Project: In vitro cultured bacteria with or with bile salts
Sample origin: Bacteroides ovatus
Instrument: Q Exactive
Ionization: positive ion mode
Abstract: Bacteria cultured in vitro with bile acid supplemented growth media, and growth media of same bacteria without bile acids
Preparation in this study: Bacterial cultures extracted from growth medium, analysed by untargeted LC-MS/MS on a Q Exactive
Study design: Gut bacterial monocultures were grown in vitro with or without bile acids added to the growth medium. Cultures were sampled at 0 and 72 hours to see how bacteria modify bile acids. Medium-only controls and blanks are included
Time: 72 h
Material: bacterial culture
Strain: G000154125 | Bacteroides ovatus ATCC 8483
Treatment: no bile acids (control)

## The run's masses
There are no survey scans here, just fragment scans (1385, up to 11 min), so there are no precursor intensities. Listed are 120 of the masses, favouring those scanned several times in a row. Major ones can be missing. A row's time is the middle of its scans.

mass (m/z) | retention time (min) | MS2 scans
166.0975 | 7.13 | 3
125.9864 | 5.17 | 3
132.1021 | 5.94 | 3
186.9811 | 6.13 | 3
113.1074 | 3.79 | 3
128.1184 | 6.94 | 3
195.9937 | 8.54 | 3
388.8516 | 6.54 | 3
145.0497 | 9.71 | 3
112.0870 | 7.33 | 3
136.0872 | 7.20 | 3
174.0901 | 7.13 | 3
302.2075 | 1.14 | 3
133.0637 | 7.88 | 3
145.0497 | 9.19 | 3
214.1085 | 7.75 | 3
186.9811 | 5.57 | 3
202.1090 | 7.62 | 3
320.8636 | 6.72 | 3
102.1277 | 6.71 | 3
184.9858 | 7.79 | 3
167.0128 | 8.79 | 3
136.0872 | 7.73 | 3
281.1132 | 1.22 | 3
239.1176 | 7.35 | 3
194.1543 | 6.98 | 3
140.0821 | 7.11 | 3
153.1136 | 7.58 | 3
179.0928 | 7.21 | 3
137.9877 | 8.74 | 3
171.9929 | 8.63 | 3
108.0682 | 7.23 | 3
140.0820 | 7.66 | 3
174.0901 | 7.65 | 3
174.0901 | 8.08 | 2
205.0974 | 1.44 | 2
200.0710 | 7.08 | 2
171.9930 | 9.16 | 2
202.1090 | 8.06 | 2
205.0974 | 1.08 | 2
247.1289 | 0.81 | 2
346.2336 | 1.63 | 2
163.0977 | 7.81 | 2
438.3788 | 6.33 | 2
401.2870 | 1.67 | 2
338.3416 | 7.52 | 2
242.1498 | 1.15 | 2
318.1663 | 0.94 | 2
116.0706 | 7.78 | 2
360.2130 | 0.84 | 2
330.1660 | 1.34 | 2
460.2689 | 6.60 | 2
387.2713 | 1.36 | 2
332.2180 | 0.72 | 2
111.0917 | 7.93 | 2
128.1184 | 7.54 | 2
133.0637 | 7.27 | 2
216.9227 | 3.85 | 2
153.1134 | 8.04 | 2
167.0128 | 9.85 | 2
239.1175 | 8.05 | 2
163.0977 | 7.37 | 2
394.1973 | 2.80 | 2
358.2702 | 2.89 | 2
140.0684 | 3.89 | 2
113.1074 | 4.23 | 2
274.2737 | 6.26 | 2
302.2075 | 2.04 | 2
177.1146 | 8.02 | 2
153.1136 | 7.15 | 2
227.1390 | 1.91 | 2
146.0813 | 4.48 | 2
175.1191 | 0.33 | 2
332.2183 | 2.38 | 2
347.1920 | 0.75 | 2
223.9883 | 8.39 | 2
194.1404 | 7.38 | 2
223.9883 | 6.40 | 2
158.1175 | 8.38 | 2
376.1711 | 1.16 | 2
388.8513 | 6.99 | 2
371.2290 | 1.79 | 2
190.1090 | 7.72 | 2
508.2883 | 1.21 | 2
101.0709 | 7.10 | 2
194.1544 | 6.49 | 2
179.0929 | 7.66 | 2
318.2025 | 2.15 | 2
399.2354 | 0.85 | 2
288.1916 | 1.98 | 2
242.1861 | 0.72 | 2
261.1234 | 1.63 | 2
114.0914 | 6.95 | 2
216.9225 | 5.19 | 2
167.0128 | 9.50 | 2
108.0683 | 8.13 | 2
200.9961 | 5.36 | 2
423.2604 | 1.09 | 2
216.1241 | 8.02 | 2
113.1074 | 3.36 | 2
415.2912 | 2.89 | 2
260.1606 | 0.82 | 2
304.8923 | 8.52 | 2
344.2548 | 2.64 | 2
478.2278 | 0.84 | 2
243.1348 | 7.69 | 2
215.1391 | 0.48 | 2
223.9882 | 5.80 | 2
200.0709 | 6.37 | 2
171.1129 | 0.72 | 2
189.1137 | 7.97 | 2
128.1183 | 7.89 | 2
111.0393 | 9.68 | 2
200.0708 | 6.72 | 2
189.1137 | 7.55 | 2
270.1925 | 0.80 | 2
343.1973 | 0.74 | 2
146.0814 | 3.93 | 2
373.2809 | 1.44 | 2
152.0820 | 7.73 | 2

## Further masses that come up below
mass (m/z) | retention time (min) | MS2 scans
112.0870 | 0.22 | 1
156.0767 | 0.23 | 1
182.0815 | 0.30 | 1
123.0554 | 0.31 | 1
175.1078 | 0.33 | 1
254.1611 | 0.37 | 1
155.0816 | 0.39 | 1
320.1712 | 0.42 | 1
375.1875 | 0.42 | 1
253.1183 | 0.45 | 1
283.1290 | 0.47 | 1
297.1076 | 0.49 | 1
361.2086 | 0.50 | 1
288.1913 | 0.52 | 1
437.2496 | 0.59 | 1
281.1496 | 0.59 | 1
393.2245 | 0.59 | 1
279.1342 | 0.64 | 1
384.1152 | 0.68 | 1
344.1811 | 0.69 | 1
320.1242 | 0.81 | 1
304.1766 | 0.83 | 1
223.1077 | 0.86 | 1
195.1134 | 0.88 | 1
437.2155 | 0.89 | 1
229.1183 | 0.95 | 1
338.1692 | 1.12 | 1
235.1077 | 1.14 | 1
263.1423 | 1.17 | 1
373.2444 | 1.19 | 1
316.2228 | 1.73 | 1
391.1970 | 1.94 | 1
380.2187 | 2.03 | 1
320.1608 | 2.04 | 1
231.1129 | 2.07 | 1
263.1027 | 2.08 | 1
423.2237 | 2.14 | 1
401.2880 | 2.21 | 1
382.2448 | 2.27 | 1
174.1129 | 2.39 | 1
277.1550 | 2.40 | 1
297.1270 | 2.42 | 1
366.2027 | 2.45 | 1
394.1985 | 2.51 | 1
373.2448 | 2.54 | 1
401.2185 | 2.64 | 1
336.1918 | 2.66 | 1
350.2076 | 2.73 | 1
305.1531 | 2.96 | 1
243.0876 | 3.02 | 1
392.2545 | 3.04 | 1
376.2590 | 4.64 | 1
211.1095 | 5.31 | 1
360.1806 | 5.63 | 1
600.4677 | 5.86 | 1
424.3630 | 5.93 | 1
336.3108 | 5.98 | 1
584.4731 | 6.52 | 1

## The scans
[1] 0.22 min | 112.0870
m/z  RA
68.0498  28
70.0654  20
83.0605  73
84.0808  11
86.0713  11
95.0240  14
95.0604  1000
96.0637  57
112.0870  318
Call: C5H9N3, seen as [M+H]+; assigned to Histamine, NCCc1c[nH]cn1. Confidence 0.97. Likely class: Organonitrogen compounds.
Structure candidates for C5H9N3 [M+H]+, most likely first:
- Histamine, NCCc1c[nH]cn1 97%
- other 3%
Peak assignments:
- 83.0605: C4H7N2+
- 95.0604: C5H7N2+
- 112.0870: precursor

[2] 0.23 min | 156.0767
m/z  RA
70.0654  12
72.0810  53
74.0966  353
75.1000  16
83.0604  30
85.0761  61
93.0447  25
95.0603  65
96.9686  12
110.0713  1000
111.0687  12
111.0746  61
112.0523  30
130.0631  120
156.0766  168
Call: Likely histidine, NC(Cc1c[nH]cn1)C(=O)O (C6H9N3O2, [M+H]+). Confidence 0.89. Likely class: Carboxylic acids and derivatives.
Structure candidates for C6H9N3O2 [M+H]+, most likely first:
- histidine, NC(Cc1c[nH]cn1)C(=O)O 89%
- other 11%
Peak assignments:
- 72.0810: C4H10N+
- 85.0761: C4H9N2+
- 95.0603: C5H7N2+
- 110.0713: C5H8N3+ histidine immonium
- 156.0766: precursor

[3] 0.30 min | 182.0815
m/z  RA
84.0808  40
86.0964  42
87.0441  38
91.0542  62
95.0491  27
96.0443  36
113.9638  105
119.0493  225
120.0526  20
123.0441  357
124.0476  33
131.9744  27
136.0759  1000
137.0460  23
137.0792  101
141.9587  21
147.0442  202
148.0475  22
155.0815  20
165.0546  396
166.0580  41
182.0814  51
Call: [M+H]+ of Tyrosine (C9H11NO3); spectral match. NC(Cc1ccc(O)cc1)C(=O)O. Class: Organic acids and derivatives > Carboxylic acids and derivatives.
Peak assignments:
- 91.0542: C7H7+
- 95.0491: C6H7O+
- 119.0493: C8H7O+
- 123.0441: C7H7O2+
- 136.0759: C8H10NO+
- 147.0442: C9H7O2+
- 165.0546: C9H9O3+
- 182.0814: precursor

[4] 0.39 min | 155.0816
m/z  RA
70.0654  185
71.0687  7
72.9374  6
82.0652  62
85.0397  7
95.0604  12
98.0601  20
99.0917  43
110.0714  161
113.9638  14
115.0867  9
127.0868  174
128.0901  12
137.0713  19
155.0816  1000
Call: [M+H]+ of C7H10N2O2; probably Cyclo-prolylglycine, O=C1NCC(=O)N2CCCC12 or a near isomer. Confidence 0.86. Likely class: Carboxylic acids and derivatives.
Peak assignments:
- 70.0654: C4H8N+
- 82.0652: C5H8N+
- 95.0604: C5H7N2+
- 98.0601: C5H8NO+
- 99.0917: C5H11N2+
- 127.0868: C6H11N2O+
- 137.0713: C7H9N2O+
- 155.0816: precursor

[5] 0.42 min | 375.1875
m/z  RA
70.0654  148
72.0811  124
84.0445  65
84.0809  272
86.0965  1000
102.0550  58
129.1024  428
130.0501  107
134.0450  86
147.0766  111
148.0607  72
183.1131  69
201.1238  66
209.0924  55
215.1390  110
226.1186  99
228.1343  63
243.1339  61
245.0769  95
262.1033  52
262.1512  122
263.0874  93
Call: Tentatively Ile-Glu-Asn, CCC(C)C(N)C(=O)NC(CCC(=O)O)C(=O)NC(CC(N)=O)C(=O)O or a related isomer (C15H26N4O7, [M+H]+). Confidence 0.51.
Peak assignments:
- 70.0654: C4H8N+
- 72.0811: C4H10N+
- 84.0445: C4H6NO+
- 84.0809: C5H10N+
- 86.0965: C5H12N+
- 102.0550: C4H8NO2+
- 129.1024: C6H13N2O+
- 130.0501: C5H8NO3+
- 134.0450: C4H8NO4+
- 147.0766: C5H11N2O3+
- 148.0607: C5H10NO4+
- 183.1131: C9H15N2O2+
- 201.1238: C9H17N2O3+
- 209.0924: C10H13N2O3+
- 215.1390: C10H19N2O3+
- 226.1186: C10H16N3O3+
- 228.1343: C10H18N3O3+
- 243.1339: C11H19N2O4+
- 245.0769: C9H13N2O6+
- 262.1033: C9H16N3O6+
- 263.0874: C9H15N2O7+

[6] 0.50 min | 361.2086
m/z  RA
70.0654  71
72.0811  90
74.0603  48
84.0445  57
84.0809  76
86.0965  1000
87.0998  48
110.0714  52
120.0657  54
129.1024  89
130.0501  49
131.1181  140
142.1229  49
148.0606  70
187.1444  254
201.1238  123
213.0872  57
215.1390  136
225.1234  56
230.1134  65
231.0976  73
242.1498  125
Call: Tentatively Leu-Gln-Thr, CC(C)CC(N)C(=O)NC(CCC(N)=O)C(=O)NC(C(=O)O)C(C)O or a related isomer (C15H28N4O6, [M+H]+). Confidence 0.52.
Structure candidates for C15H28N4O6 [M+H]+, most likely first:
- Leu-Gln-Thr, CC(C)CC(N)C(=O)NC(CCC(N)=O)C(=O)NC(C(=O)O)C(C)O 33%
- Leu-Thr-Gln, CC(C)CC(N)C(=O)NC(C(=O)NC(CCC(N)=O)C(=O)O)C(C)O 5%
- Ile-Gln-Thr, CCC(C)C(N)C(=O)NC(CCC(N)=O)C(=O)NC(C(=O)O)C(C)O 5%
- other 57%
Peak assignments:
- 70.0654: C4H8N+
- 72.0811: C4H10N+
- 74.0603: C3H8NO+
- 84.0445: C4H6NO+
- 84.0809: C5H10N+
- 86.0965: C5H12N+
- 110.0714: C5H8N3+
- 120.0657: C4H10NO3+
- 129.1024: C6H13N2O+
- 130.0501: C5H8NO3+
- 131.1181: C6H15N2O+
- 142.1229: C8H16NO+
- 148.0606: C5H10NO4+
- 187.1444: C9H19N2O2+
- 201.1238: C9H17N2O3+
- 213.0872: C9H13N2O4+
- 215.1390: C10H19N2O3+
- 225.1234: C11H17N2O3+
- 230.1134: C9H16N3O4+
- 231.0976: C9H15N2O5+
- 242.1498: C11H20N3O3+

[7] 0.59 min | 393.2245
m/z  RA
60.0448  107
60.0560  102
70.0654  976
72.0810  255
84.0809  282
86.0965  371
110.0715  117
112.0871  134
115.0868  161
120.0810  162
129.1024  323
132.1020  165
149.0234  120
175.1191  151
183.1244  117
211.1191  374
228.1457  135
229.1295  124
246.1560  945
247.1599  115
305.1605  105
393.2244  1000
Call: Tentatively Ala-Arg-Phe, CC(N)C(=O)NC(CCCN=C(N)N)C(=O)NC(Cc1ccccc1)C(=O)O or a related isomer (C18H28N6O4, [M+H]+). Confidence 0.52. Likely class: Polypeptides.
Structure candidates for C18H28N6O4 [M+H]+, most likely first:
- Ala-Arg-Phe, CC(N)C(=O)NC(CCCN=C(N)N)C(=O)NC(Cc1ccccc1)C(=O)O 18%
- Phe-Ala-Arg, CC(NC(=O)C(N)Cc1ccccc1)C(=O)NC(CCCNC(=N)N)C(=O)O 12%
- other 70%
Peak assignments:
- 60.0448: C2H6NO+
- 70.0654: C4H8N+
- 72.0810: C4H10N+
- 84.0809: C5H10N+
- 86.0965: C5H12N+
- 110.0715: C5H8N3+
- 112.0871: C5H10N3+
- 115.0868: C5H11N2O+
- 120.0810: C8H10N+
- 129.1024: C6H13N2O+
- 132.1020: C6H14NO2+
- 149.0234: C8H5O3+
- 175.1191: C6H15N4O2+
- 183.1244: C8H15N4O+
- 211.1191: C9H15N4O2+
- 228.1457: C9H18N5O2+
- 229.1295: C9H17N4O3+
- 246.1560: C9H20N5O3+
- 305.1605: C15H21N4O3+
- 393.2244: precursor

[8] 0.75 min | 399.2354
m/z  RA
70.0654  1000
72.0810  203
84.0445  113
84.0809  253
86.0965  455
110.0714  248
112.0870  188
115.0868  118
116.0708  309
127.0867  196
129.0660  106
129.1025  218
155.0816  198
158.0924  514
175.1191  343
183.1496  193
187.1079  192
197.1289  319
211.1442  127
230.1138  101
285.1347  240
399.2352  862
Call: Formula C17H30N6O5, ion [M+H]+. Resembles Pyroglutamylisoleucylarginine (CCC(C)C(NC(=O)C1CCC(=O)N1)C(=O)NC(CCCN=C(N)N)C(=O)O) but not peak for peak; possibly an isomer. Belongs to Polypeptides.
Peak assignments:
- 70.0654: C4H8N+
- 72.0810: C4H10N+
- 84.0445: C4H6NO+
- 84.0809: C5H10N+
- 86.0965: C5H12N+
- 110.0714: C5H8N3+
- 112.0870: C5H10N3+
- 115.0868: C5H11N2O+
- 116.0708: C5H10NO2+
- 129.0660: C5H9N2O2+
- 158.0924: C6H12N3O2+
- 175.1191: C6H15N4O2+
- 197.1289: C10H17N2O2+
- 399.2352: precursor

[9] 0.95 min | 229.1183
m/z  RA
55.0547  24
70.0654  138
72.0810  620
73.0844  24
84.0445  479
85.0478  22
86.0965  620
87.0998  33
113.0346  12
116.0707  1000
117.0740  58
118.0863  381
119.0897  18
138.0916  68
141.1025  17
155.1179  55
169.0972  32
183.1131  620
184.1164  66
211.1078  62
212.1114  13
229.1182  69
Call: Level 2: Pyroglutamylvaline | C10H16N2O4 | [M+H]+ | CC(C)C(NC(=O)C1CCC(=O)N1)C(=O)O. (Carboxylic acids and derivatives).
Peak assignments:
- 55.0547: C4H7+
- 70.0654: C4H8N+ pyrrolinium (proline/pyrrolidine immonium)
- 72.0810: C4H10N+ valine immonium
- 84.0445: C4H6NO+ (piece *C1CCC(=O)N1)
- 86.0965: C5H12N+
- 116.0707: C5H10NO2+
- 118.0863: C5H12NO2+
- 138.0916: C8H12NO+
- 155.1179: C8H15N2O+
- 183.1131: C9H15N2O2+
- 211.1078: C10H15N2O3+
- 229.1182: precursor

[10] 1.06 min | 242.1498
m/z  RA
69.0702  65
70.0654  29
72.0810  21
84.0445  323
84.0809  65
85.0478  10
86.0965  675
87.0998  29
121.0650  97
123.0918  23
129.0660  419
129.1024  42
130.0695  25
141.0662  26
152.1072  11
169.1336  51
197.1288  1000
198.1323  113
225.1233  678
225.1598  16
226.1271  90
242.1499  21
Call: Tentatively CC(C)CC1NC(=O)C(CCC(N)=O)NC1=O or a related isomer (C11H19N3O3, [M+H]+). Confidence 0.63. Likely class: Carboxylic acids and derivatives.
Peak assignments:
- 69.0702: C5H9+
- 84.0445: C4H6NO+
- 84.0809: C5H10N+
- 86.0965: C5H12N+
- 121.0650: C8H9O+
- 129.0660: C5H9N2O2+
- 129.1024: C6H13N2O+
- 169.1336: C9H17N2O+
- 197.1288: C10H17N2O2+
- 225.1233: C11H17N2O3+
- 242.1499: precursor

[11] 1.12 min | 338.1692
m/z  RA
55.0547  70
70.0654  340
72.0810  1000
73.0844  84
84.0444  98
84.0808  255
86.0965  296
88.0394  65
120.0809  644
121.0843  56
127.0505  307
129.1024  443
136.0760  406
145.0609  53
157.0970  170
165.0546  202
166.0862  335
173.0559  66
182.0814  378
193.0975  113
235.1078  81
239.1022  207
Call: Tentatively Val-Gly-Tyr, CC(C)C(N)C(=O)NCC(=O)NC(Cc1ccc(O)cc1)C(=O)O or a related isomer (C16H23N3O5, [M+H]+). Confidence 0.52.
Structure candidates for C16H23N3O5 [M+H]+, most likely first:
- Val-Gly-Tyr, CC(C)C(N)C(=O)NCC(=O)NC(Cc1ccc(O)cc1)C(=O)O 34%
- Gly-Val-Tyr, CC(C)C(NC(=O)CN)C(=O)NC(Cc1ccc(O)cc1)C(=O)O 8%
- other 58%
Peak assignments:
- 55.0547: C4H7+
- 70.0654: C4H8N+
- 72.0810: C4H10N+
- 84.0444: C4H6NO+
- 84.0808: C5H10N+
- 86.0965: C5H12N+
- 88.0394: C3H6NO2+
- 120.0809: C8H10N+
- 127.0505: C5H7N2O2+
- 129.1024: C6H13N2O+
- 136.0760: C8H10NO+
- 145.0609: C5H9N2O3+
- 157.0970: C7H13N2O2+
- 165.0546: C9H9O3+
- 166.0862: C9H12NO2+
- 173.0559: C6H9N2O4+
- 182.0814: C9H12NO3+
- 193.0975: C10H13N2O2+
- 235.1078: C12H15N2O3+
- 239.1022: C11H15N2O4+

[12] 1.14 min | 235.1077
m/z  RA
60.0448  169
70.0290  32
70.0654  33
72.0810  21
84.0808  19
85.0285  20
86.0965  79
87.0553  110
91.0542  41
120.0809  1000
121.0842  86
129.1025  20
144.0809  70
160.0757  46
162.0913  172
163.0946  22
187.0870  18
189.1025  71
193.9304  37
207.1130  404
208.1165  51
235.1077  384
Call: Tentatively CYCLO(-PHE-SER), O=C1NC(Cc2ccccc2)C(=O)NC1CO or a related isomer (C12H14N2O3, [M+H]+). Confidence 0.61. Likely class: Carboxylic acids and derivatives.
Peak assignments:
- 60.0448: C2H6NO+
- 87.0553: C3H7N2O+
- 91.0542: C7H7+
- 120.0809: C8H10N+
- 144.0809: C10H10N+
- 160.0757: C10H10NO+
- 162.0913: C10H12NO+
- 189.1025: C11H13N2O+
- 207.1130: C11H15N2O2+
- 235.1077: precursor

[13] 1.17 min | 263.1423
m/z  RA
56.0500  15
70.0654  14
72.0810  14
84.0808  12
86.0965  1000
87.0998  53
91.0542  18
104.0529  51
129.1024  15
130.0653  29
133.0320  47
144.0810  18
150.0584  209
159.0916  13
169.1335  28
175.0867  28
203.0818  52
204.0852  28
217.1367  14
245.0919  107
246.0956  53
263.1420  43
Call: [M+H]+ of C11H22N2O3S; probably Leu-met, CSCCC(NC(=O)C(N)CC(C)C)C(=O)O or a near isomer. Confidence 0.75. Likely class: Carboxylic acids and derivatives.
Structure candidates for C11H22N2O3S [M+H]+, most likely first:
- Leu-met, CSCCC(NC(=O)C(N)CC(C)C)C(=O)O 39%
- H-Ile-Met-OH, CCC(C)C(N)C(=O)NC(CCSC)C(=O)O 6%
- other 55%
Peak assignments:
- 86.0965: C5H12N+
- 104.0529: C4H10NS+
- 133.0320: C5H9O2S+
- 150.0584: C5H12NO2S+
- 263.1420: precursor

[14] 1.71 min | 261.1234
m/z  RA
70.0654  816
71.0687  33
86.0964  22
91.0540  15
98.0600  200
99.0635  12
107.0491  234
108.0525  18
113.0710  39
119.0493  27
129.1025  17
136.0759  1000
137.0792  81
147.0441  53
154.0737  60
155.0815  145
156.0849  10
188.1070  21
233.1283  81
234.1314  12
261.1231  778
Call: cyclo(tyrosyl-prolyl), C14H16N2O3, [M+H]+, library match (level 2). SMILES O=C1NC(Cc2ccc(O)cc2)C(=O)N2CCCC12. (Organic acids and derivatives / Carboxylic acids and derivatives).
Peak assignments:
- 70.0654: C4H8N+ pyrrolinium (proline/pyrrolidine immonium)
- 98.0600: C5H8NO+
- 107.0491: C7H7O+ hydroxybenzyl
- 113.0710: C5H9N2O+
- 119.0493: C8H7O+
- 136.0759: C8H10NO+ tyrosine immonium
- 147.0441: C9H7O2+
- 155.0815: C7H11N2O2+ (piece *C1NC(=O)C2CCCN2C1=O)
- 188.1070: C12H14NO+
- 233.1283: C13H17N2O2+
- 261.1231: precursor

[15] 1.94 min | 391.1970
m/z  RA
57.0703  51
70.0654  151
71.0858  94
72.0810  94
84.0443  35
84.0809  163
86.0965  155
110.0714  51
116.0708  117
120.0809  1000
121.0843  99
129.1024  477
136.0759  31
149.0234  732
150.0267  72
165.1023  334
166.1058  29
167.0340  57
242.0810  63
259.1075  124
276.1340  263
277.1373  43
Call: Tentatively Phe-Gln-Pro, NC(=O)CCC(NC(=O)C(N)Cc1ccccc1)C(=O)N1CCCC1C(=O)O or a related isomer (C19H26N4O5, [M+H]+). Confidence 0.68. Likely class: Carboxylic acids and derivatives.
Peak assignments:
- 57.0703: C4H9+
- 70.0654: C4H8N+
- 71.0858: C5H11+
- 72.0810: C4H10N+
- 84.0809: C5H10N+
- 86.0965: C5H12N+
- 110.0714: C5H8N3+
- 116.0708: C5H10NO2+
- 120.0809: C8H10N+
- 129.1024: C6H13N2O+
- 149.0234: C8H5O3+
- 165.1023: C9H13N2O+
- 167.0340: C8H7O4+
- 242.0810: C14H12NO3+
- 259.1075: C14H15N2O3+
- 276.1340: C14H18N3O3+

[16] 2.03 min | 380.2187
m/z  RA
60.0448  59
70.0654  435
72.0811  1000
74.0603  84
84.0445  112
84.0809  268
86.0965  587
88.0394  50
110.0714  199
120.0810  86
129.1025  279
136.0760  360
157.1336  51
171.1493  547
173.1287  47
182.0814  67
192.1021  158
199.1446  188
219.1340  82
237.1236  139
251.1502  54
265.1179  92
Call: Tentatively Val-Val-Tyr, CC(C)C(N)C(=O)NC(C(=O)NC(Cc1ccc(O)cc1)C(=O)O)C(C)C or a related isomer (C19H29N3O5, [M+H]+). Confidence 0.56. Likely class: Polypeptides.
Peak assignments:
- 60.0448: C2H6NO+
- 70.0654: C4H8N+
- 72.0811: C4H10N+
- 74.0603: C3H8NO+
- 84.0445: C4H6NO+
- 84.0809: C5H10N+
- 86.0965: C5H12N+
- 88.0394: C3H6NO2+
- 110.0714: C5H8N3+
- 120.0810: C8H10N+
- 129.1025: C6H13N2O+
- 136.0760: C8H10NO+
- 157.1336: C8H17N2O+
- 171.1493: C9H19N2O+
- 173.1287: C8H17N2O2+
- 182.0814: C9H12NO3+
- 192.1021: C11H14NO2+
- 199.1446: C10H19N2O2+
- 219.1340: C9H19N2O4+
- 237.1236: C12H17N2O3+
- 265.1179: C13H17N2O4+

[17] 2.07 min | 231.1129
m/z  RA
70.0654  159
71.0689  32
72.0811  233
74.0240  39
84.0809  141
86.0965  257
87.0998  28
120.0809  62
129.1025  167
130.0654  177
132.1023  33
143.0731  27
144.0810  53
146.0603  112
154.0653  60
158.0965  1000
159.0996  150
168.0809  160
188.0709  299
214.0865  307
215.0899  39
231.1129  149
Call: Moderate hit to Tetrahydroharman-3-carboxylic acid, CC1NC(C(=O)O)Cc2c1[nH]c1ccccc21; C13H14N2O2 as [M+H]+. The formula is firmer than the structure. Class: Harmala alkaloids.
Peak assignments:
- 74.0240: C2H4NO2+
- 130.0654: C9H8N+
- 144.0810: C10H10N+
- 146.0603: C9H8NO+
- 154.0653: C11H8N+
- 158.0965: C11H12N+
- 168.0809: C12H10N+
- 188.0709: C11H10NO2+
- 214.0865: C13H12NO2+
- 231.1129: precursor

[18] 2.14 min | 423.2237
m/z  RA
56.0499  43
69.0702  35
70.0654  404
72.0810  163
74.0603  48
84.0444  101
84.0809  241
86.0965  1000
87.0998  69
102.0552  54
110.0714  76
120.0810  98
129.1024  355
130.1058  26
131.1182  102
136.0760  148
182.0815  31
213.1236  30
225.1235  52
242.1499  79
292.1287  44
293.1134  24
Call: Tentatively Ile-Gln-Tyr, CCC(C)C(N)C(=O)NC(CCC(N)=O)C(=O)NC(Cc1ccc(O)cc1)C(=O)O or a related isomer (C20H30N4O6, [M+H]+). Confidence 0.52.
Structure candidates for C20H30N4O6 [M+H]+, most likely first:
- Ile-Gln-Tyr, CCC(C)C(N)C(=O)NC(CCC(N)=O)C(=O)NC(Cc1ccc(O)cc1)C(=O)O 22%
- Leu-Gln-Tyr, CC(C)CC(N)C(=O)NC(CCC(N)=O)C(=O)NC(Cc1ccc(O)cc1)C(=O)O 4%
- other 74%
Peak assignments:
- 56.0499: C3H6N+
- 70.0654: C4H8N+
- 72.0810: C4H10N+
- 74.0603: C3H8NO+
- 84.0444: C4H6NO+
- 84.0809: C5H10N+
- 86.0965: C5H12N+
- 102.0552: C4H8NO2+
- 110.0714: C5H8N3+
- 120.0810: C8H10N+
- 129.1024: C6H13N2O+
- 131.1182: C6H15N2O+
- 136.0760: C8H10NO+
- 225.1235: C11H17N2O3+
- 242.1499: C11H20N3O3+
- 292.1287: C14H18N3O4+

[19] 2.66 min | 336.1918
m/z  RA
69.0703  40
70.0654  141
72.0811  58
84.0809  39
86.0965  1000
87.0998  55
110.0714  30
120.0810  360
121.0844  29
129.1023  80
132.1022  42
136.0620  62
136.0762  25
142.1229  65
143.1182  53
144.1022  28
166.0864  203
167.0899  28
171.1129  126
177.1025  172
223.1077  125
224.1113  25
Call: Tentatively Ile-Gly-Phe, CCC(C)C(N)C(=O)NCC(=O)NC(Cc1ccccc1)C(=O)O or a related isomer (C17H25N3O4, [M+H]+). Confidence 0.60. Likely class: Polypeptides.
Peak assignments:
- 69.0703: C5H9+
- 70.0654: C4H8N+
- 72.0811: C4H10N+
- 86.0965: C5H12N+
- 120.0810: C8H10N+
- 129.1023: C6H13N2O+
- 132.1022: C6H14NO2+
- 142.1229: C8H16NO+
- 143.1182: C7H15N2O+
- 166.0864: C9H12NO2+
- 171.1129: C8H15N2O2+
- 177.1025: C10H13N2O+
- 223.1077: C11H15N2O3+

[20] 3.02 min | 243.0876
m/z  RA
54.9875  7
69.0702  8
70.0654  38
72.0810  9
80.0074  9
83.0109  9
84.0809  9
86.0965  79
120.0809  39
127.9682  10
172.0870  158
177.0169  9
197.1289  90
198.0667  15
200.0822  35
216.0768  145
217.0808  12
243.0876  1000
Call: Likely lumichrome, Cc1cc2nc3[nH]c(=O)[nH]c(=O)c3nc2cc1C (C12H10N4O2, [M+H]+). Confidence 0.71. Likely class: Pteridines and derivatives.
Structure candidates for C12H10N4O2 [M+H]+, most likely first:
- lumichrome, Cc1cc2nc3[nH]c(=O)[nH]c(=O)c3nc2cc1C 71%
- 8,9-dimethyl-1H-pyrimido[5,4-c]cinnoline-2,4-dione, Cc1cc2nnc3c(=O)[nH]c(=O)[nH]c3c2cc1C 10%
- 1,8-dimethylbenzo[g]pteridine-2,4-dione, Cc1ccc2nc3c(=O)[nH]c(=O)n(C)c3nc2c1 4%
- other 15%
Peak assignments:
- 172.0870: C10H10N3+
- 198.0667: C11H8N3O+
- 200.0822: C11H10N3O+
- 216.0768: C11H10N3O2+
- 243.0876: precursor

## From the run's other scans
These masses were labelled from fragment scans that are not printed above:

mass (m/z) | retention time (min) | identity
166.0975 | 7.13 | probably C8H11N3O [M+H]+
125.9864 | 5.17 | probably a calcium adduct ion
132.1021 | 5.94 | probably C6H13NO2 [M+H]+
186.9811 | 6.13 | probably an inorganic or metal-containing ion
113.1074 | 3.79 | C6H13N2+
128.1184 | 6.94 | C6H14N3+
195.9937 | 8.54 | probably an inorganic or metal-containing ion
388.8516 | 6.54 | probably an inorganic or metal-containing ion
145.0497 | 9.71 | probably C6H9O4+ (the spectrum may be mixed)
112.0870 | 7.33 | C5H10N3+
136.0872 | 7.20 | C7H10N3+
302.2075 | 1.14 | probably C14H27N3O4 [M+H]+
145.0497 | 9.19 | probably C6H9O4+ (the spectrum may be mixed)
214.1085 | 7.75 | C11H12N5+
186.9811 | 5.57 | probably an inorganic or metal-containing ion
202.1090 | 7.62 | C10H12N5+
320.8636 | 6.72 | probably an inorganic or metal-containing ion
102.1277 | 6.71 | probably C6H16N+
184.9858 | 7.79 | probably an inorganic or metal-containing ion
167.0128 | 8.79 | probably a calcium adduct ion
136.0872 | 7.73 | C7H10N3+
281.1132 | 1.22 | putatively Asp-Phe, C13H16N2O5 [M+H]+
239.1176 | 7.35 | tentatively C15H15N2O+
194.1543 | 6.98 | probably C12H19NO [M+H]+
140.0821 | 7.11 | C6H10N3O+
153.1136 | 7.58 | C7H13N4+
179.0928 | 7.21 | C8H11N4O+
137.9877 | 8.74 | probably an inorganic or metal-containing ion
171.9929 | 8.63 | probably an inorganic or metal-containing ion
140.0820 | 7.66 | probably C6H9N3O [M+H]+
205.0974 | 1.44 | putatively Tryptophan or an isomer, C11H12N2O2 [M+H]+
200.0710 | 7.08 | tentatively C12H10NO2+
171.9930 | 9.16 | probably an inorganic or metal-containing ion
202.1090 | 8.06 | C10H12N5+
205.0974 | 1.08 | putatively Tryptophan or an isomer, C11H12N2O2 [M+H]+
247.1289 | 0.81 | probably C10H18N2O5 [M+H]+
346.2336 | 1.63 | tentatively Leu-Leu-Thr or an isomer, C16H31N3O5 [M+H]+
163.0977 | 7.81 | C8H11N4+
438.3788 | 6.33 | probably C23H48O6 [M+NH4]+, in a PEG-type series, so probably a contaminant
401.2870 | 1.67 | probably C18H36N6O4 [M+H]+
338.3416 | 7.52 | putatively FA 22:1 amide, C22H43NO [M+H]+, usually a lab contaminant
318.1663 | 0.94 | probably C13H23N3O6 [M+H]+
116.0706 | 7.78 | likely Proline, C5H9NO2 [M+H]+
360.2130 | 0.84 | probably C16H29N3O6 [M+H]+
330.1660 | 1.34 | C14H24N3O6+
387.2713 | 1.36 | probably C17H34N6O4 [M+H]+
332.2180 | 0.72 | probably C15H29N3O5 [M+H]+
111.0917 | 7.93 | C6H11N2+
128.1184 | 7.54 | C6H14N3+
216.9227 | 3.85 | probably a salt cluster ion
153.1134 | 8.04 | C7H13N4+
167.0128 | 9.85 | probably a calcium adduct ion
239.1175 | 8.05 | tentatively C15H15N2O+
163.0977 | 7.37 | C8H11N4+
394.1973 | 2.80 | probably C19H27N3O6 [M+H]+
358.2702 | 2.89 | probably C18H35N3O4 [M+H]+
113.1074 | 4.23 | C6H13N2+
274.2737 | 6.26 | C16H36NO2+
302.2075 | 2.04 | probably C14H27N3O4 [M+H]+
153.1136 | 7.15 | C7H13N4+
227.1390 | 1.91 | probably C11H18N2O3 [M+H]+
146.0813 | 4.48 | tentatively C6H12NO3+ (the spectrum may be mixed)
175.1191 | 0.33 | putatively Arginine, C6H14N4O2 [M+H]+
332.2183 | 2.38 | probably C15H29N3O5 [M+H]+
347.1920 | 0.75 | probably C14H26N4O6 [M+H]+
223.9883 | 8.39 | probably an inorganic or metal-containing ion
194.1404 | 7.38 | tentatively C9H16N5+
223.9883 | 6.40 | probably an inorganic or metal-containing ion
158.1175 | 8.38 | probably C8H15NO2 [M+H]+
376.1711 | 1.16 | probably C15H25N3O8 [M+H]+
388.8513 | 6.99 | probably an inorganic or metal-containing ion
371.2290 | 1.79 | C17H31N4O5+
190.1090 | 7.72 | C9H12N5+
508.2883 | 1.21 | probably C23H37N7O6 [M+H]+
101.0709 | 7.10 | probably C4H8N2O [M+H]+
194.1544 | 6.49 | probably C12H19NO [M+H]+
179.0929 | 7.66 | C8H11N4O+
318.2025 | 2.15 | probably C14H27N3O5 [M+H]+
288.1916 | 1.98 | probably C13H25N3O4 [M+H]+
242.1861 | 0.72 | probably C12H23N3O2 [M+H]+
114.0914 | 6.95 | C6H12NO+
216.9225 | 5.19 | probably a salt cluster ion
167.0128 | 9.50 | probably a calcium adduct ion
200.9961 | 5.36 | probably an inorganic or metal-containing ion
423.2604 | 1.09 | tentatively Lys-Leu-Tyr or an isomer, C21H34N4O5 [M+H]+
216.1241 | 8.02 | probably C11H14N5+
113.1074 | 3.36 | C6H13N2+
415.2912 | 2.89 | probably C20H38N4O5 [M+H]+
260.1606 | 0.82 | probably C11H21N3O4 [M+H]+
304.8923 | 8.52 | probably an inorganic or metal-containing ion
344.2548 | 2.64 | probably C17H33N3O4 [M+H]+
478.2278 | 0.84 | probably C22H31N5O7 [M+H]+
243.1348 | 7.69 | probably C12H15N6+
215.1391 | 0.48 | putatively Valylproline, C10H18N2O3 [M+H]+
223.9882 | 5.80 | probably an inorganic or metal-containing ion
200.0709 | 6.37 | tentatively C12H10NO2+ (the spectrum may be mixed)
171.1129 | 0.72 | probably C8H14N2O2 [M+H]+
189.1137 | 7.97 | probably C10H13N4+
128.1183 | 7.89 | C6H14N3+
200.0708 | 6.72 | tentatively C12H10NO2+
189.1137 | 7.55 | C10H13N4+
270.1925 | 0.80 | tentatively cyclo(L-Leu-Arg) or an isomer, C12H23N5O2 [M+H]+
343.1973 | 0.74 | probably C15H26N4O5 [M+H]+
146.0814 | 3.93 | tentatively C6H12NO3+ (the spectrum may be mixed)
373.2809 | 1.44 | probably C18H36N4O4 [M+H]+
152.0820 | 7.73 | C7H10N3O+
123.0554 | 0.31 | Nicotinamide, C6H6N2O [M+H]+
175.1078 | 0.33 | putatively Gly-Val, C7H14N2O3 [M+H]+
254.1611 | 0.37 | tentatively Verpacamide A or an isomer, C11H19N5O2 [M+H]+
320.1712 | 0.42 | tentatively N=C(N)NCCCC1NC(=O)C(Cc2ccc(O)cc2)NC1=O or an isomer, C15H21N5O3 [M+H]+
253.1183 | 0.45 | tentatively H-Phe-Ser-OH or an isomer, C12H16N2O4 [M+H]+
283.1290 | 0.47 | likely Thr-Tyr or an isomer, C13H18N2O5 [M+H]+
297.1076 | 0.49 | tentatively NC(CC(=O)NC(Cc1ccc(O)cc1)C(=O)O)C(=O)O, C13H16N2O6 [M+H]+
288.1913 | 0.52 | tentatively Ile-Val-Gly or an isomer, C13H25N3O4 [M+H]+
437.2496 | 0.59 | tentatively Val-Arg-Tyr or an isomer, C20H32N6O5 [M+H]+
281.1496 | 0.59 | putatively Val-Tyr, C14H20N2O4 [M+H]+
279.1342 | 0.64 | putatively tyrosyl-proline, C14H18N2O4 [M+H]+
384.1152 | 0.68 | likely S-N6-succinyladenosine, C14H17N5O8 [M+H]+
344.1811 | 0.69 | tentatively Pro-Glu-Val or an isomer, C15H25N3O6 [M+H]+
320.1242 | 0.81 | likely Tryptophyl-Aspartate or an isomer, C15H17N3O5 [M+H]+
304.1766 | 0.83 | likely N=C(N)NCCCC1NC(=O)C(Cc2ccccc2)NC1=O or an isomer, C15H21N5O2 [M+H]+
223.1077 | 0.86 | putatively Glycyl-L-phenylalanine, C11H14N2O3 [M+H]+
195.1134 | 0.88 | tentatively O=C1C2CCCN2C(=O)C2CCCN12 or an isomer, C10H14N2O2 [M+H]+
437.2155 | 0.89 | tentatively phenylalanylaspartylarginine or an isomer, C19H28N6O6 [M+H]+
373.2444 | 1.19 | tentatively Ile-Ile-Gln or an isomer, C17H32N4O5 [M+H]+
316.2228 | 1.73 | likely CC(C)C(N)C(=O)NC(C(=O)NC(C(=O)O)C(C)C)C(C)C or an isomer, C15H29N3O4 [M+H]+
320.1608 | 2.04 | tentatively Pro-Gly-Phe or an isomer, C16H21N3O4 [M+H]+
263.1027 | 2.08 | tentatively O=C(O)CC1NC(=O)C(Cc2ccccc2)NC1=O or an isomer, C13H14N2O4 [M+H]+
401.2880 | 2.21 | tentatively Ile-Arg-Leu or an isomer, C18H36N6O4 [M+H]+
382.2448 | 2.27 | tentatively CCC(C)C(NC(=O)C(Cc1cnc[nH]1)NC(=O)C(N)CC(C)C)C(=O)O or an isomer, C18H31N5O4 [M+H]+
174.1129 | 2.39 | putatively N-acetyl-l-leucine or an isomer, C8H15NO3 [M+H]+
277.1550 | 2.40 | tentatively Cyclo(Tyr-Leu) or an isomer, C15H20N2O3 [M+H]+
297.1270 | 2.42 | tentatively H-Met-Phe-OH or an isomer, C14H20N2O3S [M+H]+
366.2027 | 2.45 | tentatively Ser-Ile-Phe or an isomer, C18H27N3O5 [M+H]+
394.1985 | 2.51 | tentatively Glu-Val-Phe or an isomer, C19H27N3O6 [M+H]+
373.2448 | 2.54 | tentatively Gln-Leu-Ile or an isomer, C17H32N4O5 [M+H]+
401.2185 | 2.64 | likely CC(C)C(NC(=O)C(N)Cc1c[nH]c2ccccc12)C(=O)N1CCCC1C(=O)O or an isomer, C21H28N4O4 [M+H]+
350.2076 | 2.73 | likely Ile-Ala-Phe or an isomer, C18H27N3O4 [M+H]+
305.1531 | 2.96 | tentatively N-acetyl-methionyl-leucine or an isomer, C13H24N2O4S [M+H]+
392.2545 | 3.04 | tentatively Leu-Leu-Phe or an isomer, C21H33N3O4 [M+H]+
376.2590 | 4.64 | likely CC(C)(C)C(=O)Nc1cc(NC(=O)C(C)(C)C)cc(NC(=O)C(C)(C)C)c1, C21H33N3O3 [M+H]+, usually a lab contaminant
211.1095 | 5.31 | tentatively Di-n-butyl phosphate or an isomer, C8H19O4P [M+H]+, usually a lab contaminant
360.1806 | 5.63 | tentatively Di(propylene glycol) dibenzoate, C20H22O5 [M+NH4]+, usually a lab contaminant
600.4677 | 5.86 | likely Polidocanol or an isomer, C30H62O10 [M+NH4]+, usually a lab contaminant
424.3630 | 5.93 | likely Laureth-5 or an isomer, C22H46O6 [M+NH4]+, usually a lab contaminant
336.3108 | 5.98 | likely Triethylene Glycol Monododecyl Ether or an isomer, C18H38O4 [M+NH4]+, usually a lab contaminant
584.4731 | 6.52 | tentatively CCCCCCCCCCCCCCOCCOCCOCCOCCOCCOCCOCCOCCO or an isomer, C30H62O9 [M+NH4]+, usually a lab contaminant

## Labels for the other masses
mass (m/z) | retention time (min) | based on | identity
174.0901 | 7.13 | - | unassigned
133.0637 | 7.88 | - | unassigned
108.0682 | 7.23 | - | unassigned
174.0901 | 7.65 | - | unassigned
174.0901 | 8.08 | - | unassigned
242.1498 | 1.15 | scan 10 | tentatively CC(C)CC1NC(=O)C(CCC(N)=O)NC1=O or an isomer, C11H19N3O3 [M+H]+
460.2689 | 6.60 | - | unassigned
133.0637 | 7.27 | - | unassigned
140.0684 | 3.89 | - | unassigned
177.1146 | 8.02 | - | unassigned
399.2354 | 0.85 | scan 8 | tentatively Pyroglutamylisoleucylarginine or an isomer, C17H30N6O5 [M+H]+
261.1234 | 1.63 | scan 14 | putatively cyclo(tyrosyl-prolyl), C14H16N2O3 [M+H]+
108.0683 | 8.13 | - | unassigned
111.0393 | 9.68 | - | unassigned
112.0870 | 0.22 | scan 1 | Histamine, C5H9N3 [M+H]+
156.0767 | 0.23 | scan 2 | likely histidine, C6H9N3O2 [M+H]+
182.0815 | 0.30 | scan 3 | putatively Tyrosine, C9H11NO3 [M+H]+
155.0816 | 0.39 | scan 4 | likely Cyclo-prolylglycine or an isomer, C7H10N2O2 [M+H]+
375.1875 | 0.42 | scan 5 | tentatively Ile-Glu-Asn or an isomer, C15H26N4O7 [M+H]+
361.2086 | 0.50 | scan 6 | tentatively Leu-Gln-Thr or an isomer, C15H28N4O6 [M+H]+
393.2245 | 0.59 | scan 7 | tentatively Ala-Arg-Phe or an isomer, C18H28N6O4 [M+H]+
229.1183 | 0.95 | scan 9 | putatively Pyroglutamylvaline, C10H16N2O4 [M+H]+
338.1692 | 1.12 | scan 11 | tentatively Val-Gly-Tyr or an isomer, C16H23N3O5 [M+H]+
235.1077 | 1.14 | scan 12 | tentatively CYCLO(-PHE-SER) or an isomer, C12H14N2O3 [M+H]+
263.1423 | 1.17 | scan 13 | likely Leu-met or an isomer, C11H22N2O3S [M+H]+
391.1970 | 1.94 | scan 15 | tentatively Phe-Gln-Pro or an isomer, C19H26N4O5 [M+H]+
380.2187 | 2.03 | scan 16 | tentatively Val-Val-Tyr or an isomer, C19H29N3O5 [M+H]+
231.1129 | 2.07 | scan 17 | tentatively Tetrahydroharman-3-carboxylic acid or an isomer, C13H14N2O2 [M+H]+
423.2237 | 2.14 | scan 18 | tentatively Ile-Gln-Tyr or an isomer, C20H30N4O6 [M+H]+
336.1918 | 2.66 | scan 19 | tentatively Ile-Gly-Phe or an isomer, C17H25N3O4 [M+H]+
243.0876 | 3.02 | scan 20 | likely lumichrome, C12H10N4O2 [M+H]+

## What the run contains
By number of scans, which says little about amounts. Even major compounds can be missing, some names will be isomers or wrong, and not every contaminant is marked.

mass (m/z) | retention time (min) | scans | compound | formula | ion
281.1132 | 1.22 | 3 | putatively Asp-Phe | C13H16N2O5 | [M+H]+
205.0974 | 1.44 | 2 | putatively Tryptophan or an isomer | C11H12N2O2 | [M+H]+
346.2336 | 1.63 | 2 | tentatively Leu-Leu-Thr or an isomer | C16H31N3O5 | [M+H]+
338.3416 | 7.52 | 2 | putatively FA 22:1 amide, usually a lab contaminant | C22H43NO | [M+H]+
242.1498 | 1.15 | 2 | tentatively CC(C)CC1NC(=O)C(CCC(N)=O)NC1=O or an isomer | C11H19N3O3 | [M+H]+
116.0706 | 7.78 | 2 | likely Proline | C5H9NO2 | [M+H]+
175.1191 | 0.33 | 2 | putatively Arginine | C6H14N4O2 | [M+H]+
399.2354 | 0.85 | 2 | tentatively Pyroglutamylisoleucylarginine or an isomer | C17H30N6O5 | [M+H]+
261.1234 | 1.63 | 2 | putatively cyclo(tyrosyl-prolyl) | C14H16N2O3 | [M+H]+
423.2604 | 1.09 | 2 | tentatively Lys-Leu-Tyr or an isomer | C21H34N4O5 | [M+H]+
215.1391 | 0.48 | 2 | putatively Valylproline | C10H18N2O3 | [M+H]+
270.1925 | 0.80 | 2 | tentatively cyclo(L-Leu-Arg) or an isomer | C12H23N5O2 | [M+H]+
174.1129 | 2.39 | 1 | putatively N-acetyl-l-leucine or an isomer | C8H15NO3 | [M+H]+
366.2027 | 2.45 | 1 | tentatively Ser-Ile-Phe or an isomer | C18H27N3O5 | [M+H]+
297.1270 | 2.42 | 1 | tentatively H-Met-Phe-OH or an isomer | C14H20N2O3S | [M+H]+
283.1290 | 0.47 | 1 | likely Thr-Tyr or an isomer | C13H18N2O5 | [M+H]+
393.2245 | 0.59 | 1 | tentatively Ala-Arg-Phe or an isomer | C18H28N6O4 | [M+H]+
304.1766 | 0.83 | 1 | likely N=C(N)NCCCC1NC(=O)C(Cc2ccccc2)NC1=O or an isomer | C15H21N5O2 | [M+H]+
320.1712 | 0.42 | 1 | tentatively N=C(N)NCCCC1NC(=O)C(Cc2ccc(O)cc2)NC1=O or an isomer | C15H21N5O3 | [M+H]+
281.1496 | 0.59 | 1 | putatively Val-Tyr | C14H20N2O4 | [M+H]+
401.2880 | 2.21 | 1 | tentatively Ile-Arg-Leu or an isomer | C18H36N6O4 | [M+H]+
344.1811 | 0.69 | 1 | tentatively Pro-Glu-Val or an isomer | C15H25N3O6 | [M+H]+
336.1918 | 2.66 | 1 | tentatively Ile-Gly-Phe or an isomer | C17H25N3O4 | [M+H]+
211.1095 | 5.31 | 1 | tentatively Di-n-butyl phosphate or an isomer, usually a lab contaminant | C8H19O4P | [M+H]+
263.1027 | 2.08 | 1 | tentatively O=C(O)CC1NC(=O)C(Cc2ccccc2)NC1=O or an isomer | C13H14N2O4 | [M+H]+
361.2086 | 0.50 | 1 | tentatively Leu-Gln-Thr or an isomer | C15H28N4O6 | [M+H]+
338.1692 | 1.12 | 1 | tentatively Val-Gly-Tyr or an isomer | C16H23N3O5 | [M+H]+
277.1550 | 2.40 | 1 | tentatively Cyclo(Tyr-Leu) or an isomer | C15H20N2O3 | [M+H]+
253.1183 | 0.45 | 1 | tentatively H-Phe-Ser-OH or an isomer | C12H16N2O4 | [M+H]+
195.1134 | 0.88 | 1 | tentatively O=C1C2CCCN2C(=O)C2CCCN12 or an isomer | C10H14N2O2 | [M+H]+
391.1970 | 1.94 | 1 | tentatively Phe-Gln-Pro or an isomer | C19H26N4O5 | [M+H]+
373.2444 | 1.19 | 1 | tentatively Ile-Ile-Gln or an isomer | C17H32N4O5 | [M+H]+
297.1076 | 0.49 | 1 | tentatively NC(CC(=O)NC(Cc1ccc(O)cc1)C(=O)O)C(=O)O | C13H16N2O6 | [M+H]+
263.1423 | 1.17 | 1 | likely Leu-met or an isomer | C11H22N2O3S | [M+H]+
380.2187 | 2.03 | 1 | tentatively Val-Val-Tyr or an isomer | C19H29N3O5 | [M+H]+
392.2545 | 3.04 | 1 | tentatively Leu-Leu-Phe or an isomer | C21H33N3O4 | [M+H]+
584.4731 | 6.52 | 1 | tentatively CCCCCCCCCCCCCCOCCOCCOCCOCCOCCOCCOCCOCCO or an isomer, usually a lab contaminant | C30H62O9 | [M+NH4]+
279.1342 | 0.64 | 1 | putatively tyrosyl-proline | C14H18N2O4 | [M+H]+
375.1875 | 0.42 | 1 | tentatively Ile-Glu-Asn or an isomer | C15H26N4O7 | [M+H]+
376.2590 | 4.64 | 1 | likely CC(C)(C)C(=O)Nc1cc(NC(=O)C(C)(C)C)cc(NC(=O)C(C)(C)C)c1, usually a lab contaminant | C21H33N3O3 | [M+H]+
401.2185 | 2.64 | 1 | likely CC(C)C(NC(=O)C(N)Cc1c[nH]c2ccccc12)C(=O)N1CCCC1C(=O)O or an isomer | C21H28N4O4 | [M+H]+
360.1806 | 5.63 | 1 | tentatively Di(propylene glycol) dibenzoate, usually a lab contaminant | C20H22O5 | [M+NH4]+
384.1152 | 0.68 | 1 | likely S-N6-succinyladenosine | C14H17N5O8 | [M+H]+
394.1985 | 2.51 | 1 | tentatively Glu-Val-Phe or an isomer | C19H27N3O6 | [M+H]+
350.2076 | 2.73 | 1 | likely Ile-Ala-Phe or an isomer | C18H27N3O4 | [M+H]+
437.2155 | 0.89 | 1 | tentatively phenylalanylaspartylarginine or an isomer | C19H28N6O6 | [M+H]+
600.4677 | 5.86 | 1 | likely Polidocanol or an isomer, usually a lab contaminant | C30H62O10 | [M+NH4]+
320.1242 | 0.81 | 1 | likely Tryptophyl-Aspartate or an isomer | C15H17N3O5 | [M+H]+
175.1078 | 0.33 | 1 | putatively Gly-Val | C7H14N2O3 | [M+H]+
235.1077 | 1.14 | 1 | tentatively CYCLO(-PHE-SER) or an isomer | C12H14N2O3 | [M+H]+
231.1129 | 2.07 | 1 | tentatively Tetrahydroharman-3-carboxylic acid or an isomer | C13H14N2O2 | [M+H]+
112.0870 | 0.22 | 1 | Histamine | C5H9N3 | [M+H]+
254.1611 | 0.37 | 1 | tentatively Verpacamide A or an isomer | C11H19N5O2 | [M+H]+
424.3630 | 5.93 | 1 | likely Laureth-5 or an isomer, usually a lab contaminant | C22H46O6 | [M+NH4]+
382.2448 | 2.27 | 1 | tentatively CCC(C)C(NC(=O)C(Cc1cnc[nH]1)NC(=O)C(N)CC(C)C)C(=O)O or an isomer | C18H31N5O4 | [M+H]+
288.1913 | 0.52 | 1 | tentatively Ile-Val-Gly or an isomer | C13H25N3O4 | [M+H]+
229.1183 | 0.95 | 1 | putatively Pyroglutamylvaline | C10H16N2O4 | [M+H]+
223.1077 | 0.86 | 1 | putatively Glycyl-L-phenylalanine | C11H14N2O3 | [M+H]+
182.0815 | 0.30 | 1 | putatively Tyrosine | C9H11NO3 | [M+H]+
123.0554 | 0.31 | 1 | Nicotinamide | C6H6N2O | [M+H]+
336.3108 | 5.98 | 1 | likely Triethylene Glycol Monododecyl Ether or an isomer, usually a lab contaminant | C18H38O4 | [M+NH4]+
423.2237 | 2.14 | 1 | tentatively Ile-Gln-Tyr or an isomer | C20H30N4O6 | [M+H]+
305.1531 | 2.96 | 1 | tentatively N-acetyl-methionyl-leucine or an isomer | C13H24N2O4S | [M+H]+
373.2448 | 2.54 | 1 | tentatively Gln-Leu-Ile or an isomer | C17H32N4O5 | [M+H]+
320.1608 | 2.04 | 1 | tentatively Pro-Gly-Phe or an isomer | C16H21N3O4 | [M+H]+
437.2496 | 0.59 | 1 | tentatively Val-Arg-Tyr or an isomer | C20H32N6O5 | [M+H]+
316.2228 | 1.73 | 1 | likely CC(C)C(N)C(=O)NC(C(=O)NC(C(=O)O)C(C)C)C(C)C or an isomer | C15H29N3O4 | [M+H]+
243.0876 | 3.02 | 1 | likely lumichrome | C12H10N4O2 | [M+H]+
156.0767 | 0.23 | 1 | likely histidine | C6H9N3O2 | [M+H]+
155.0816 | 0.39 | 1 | likely Cyclo-prolylglycine or an isomer | C7H10N2O2 | [M+H]+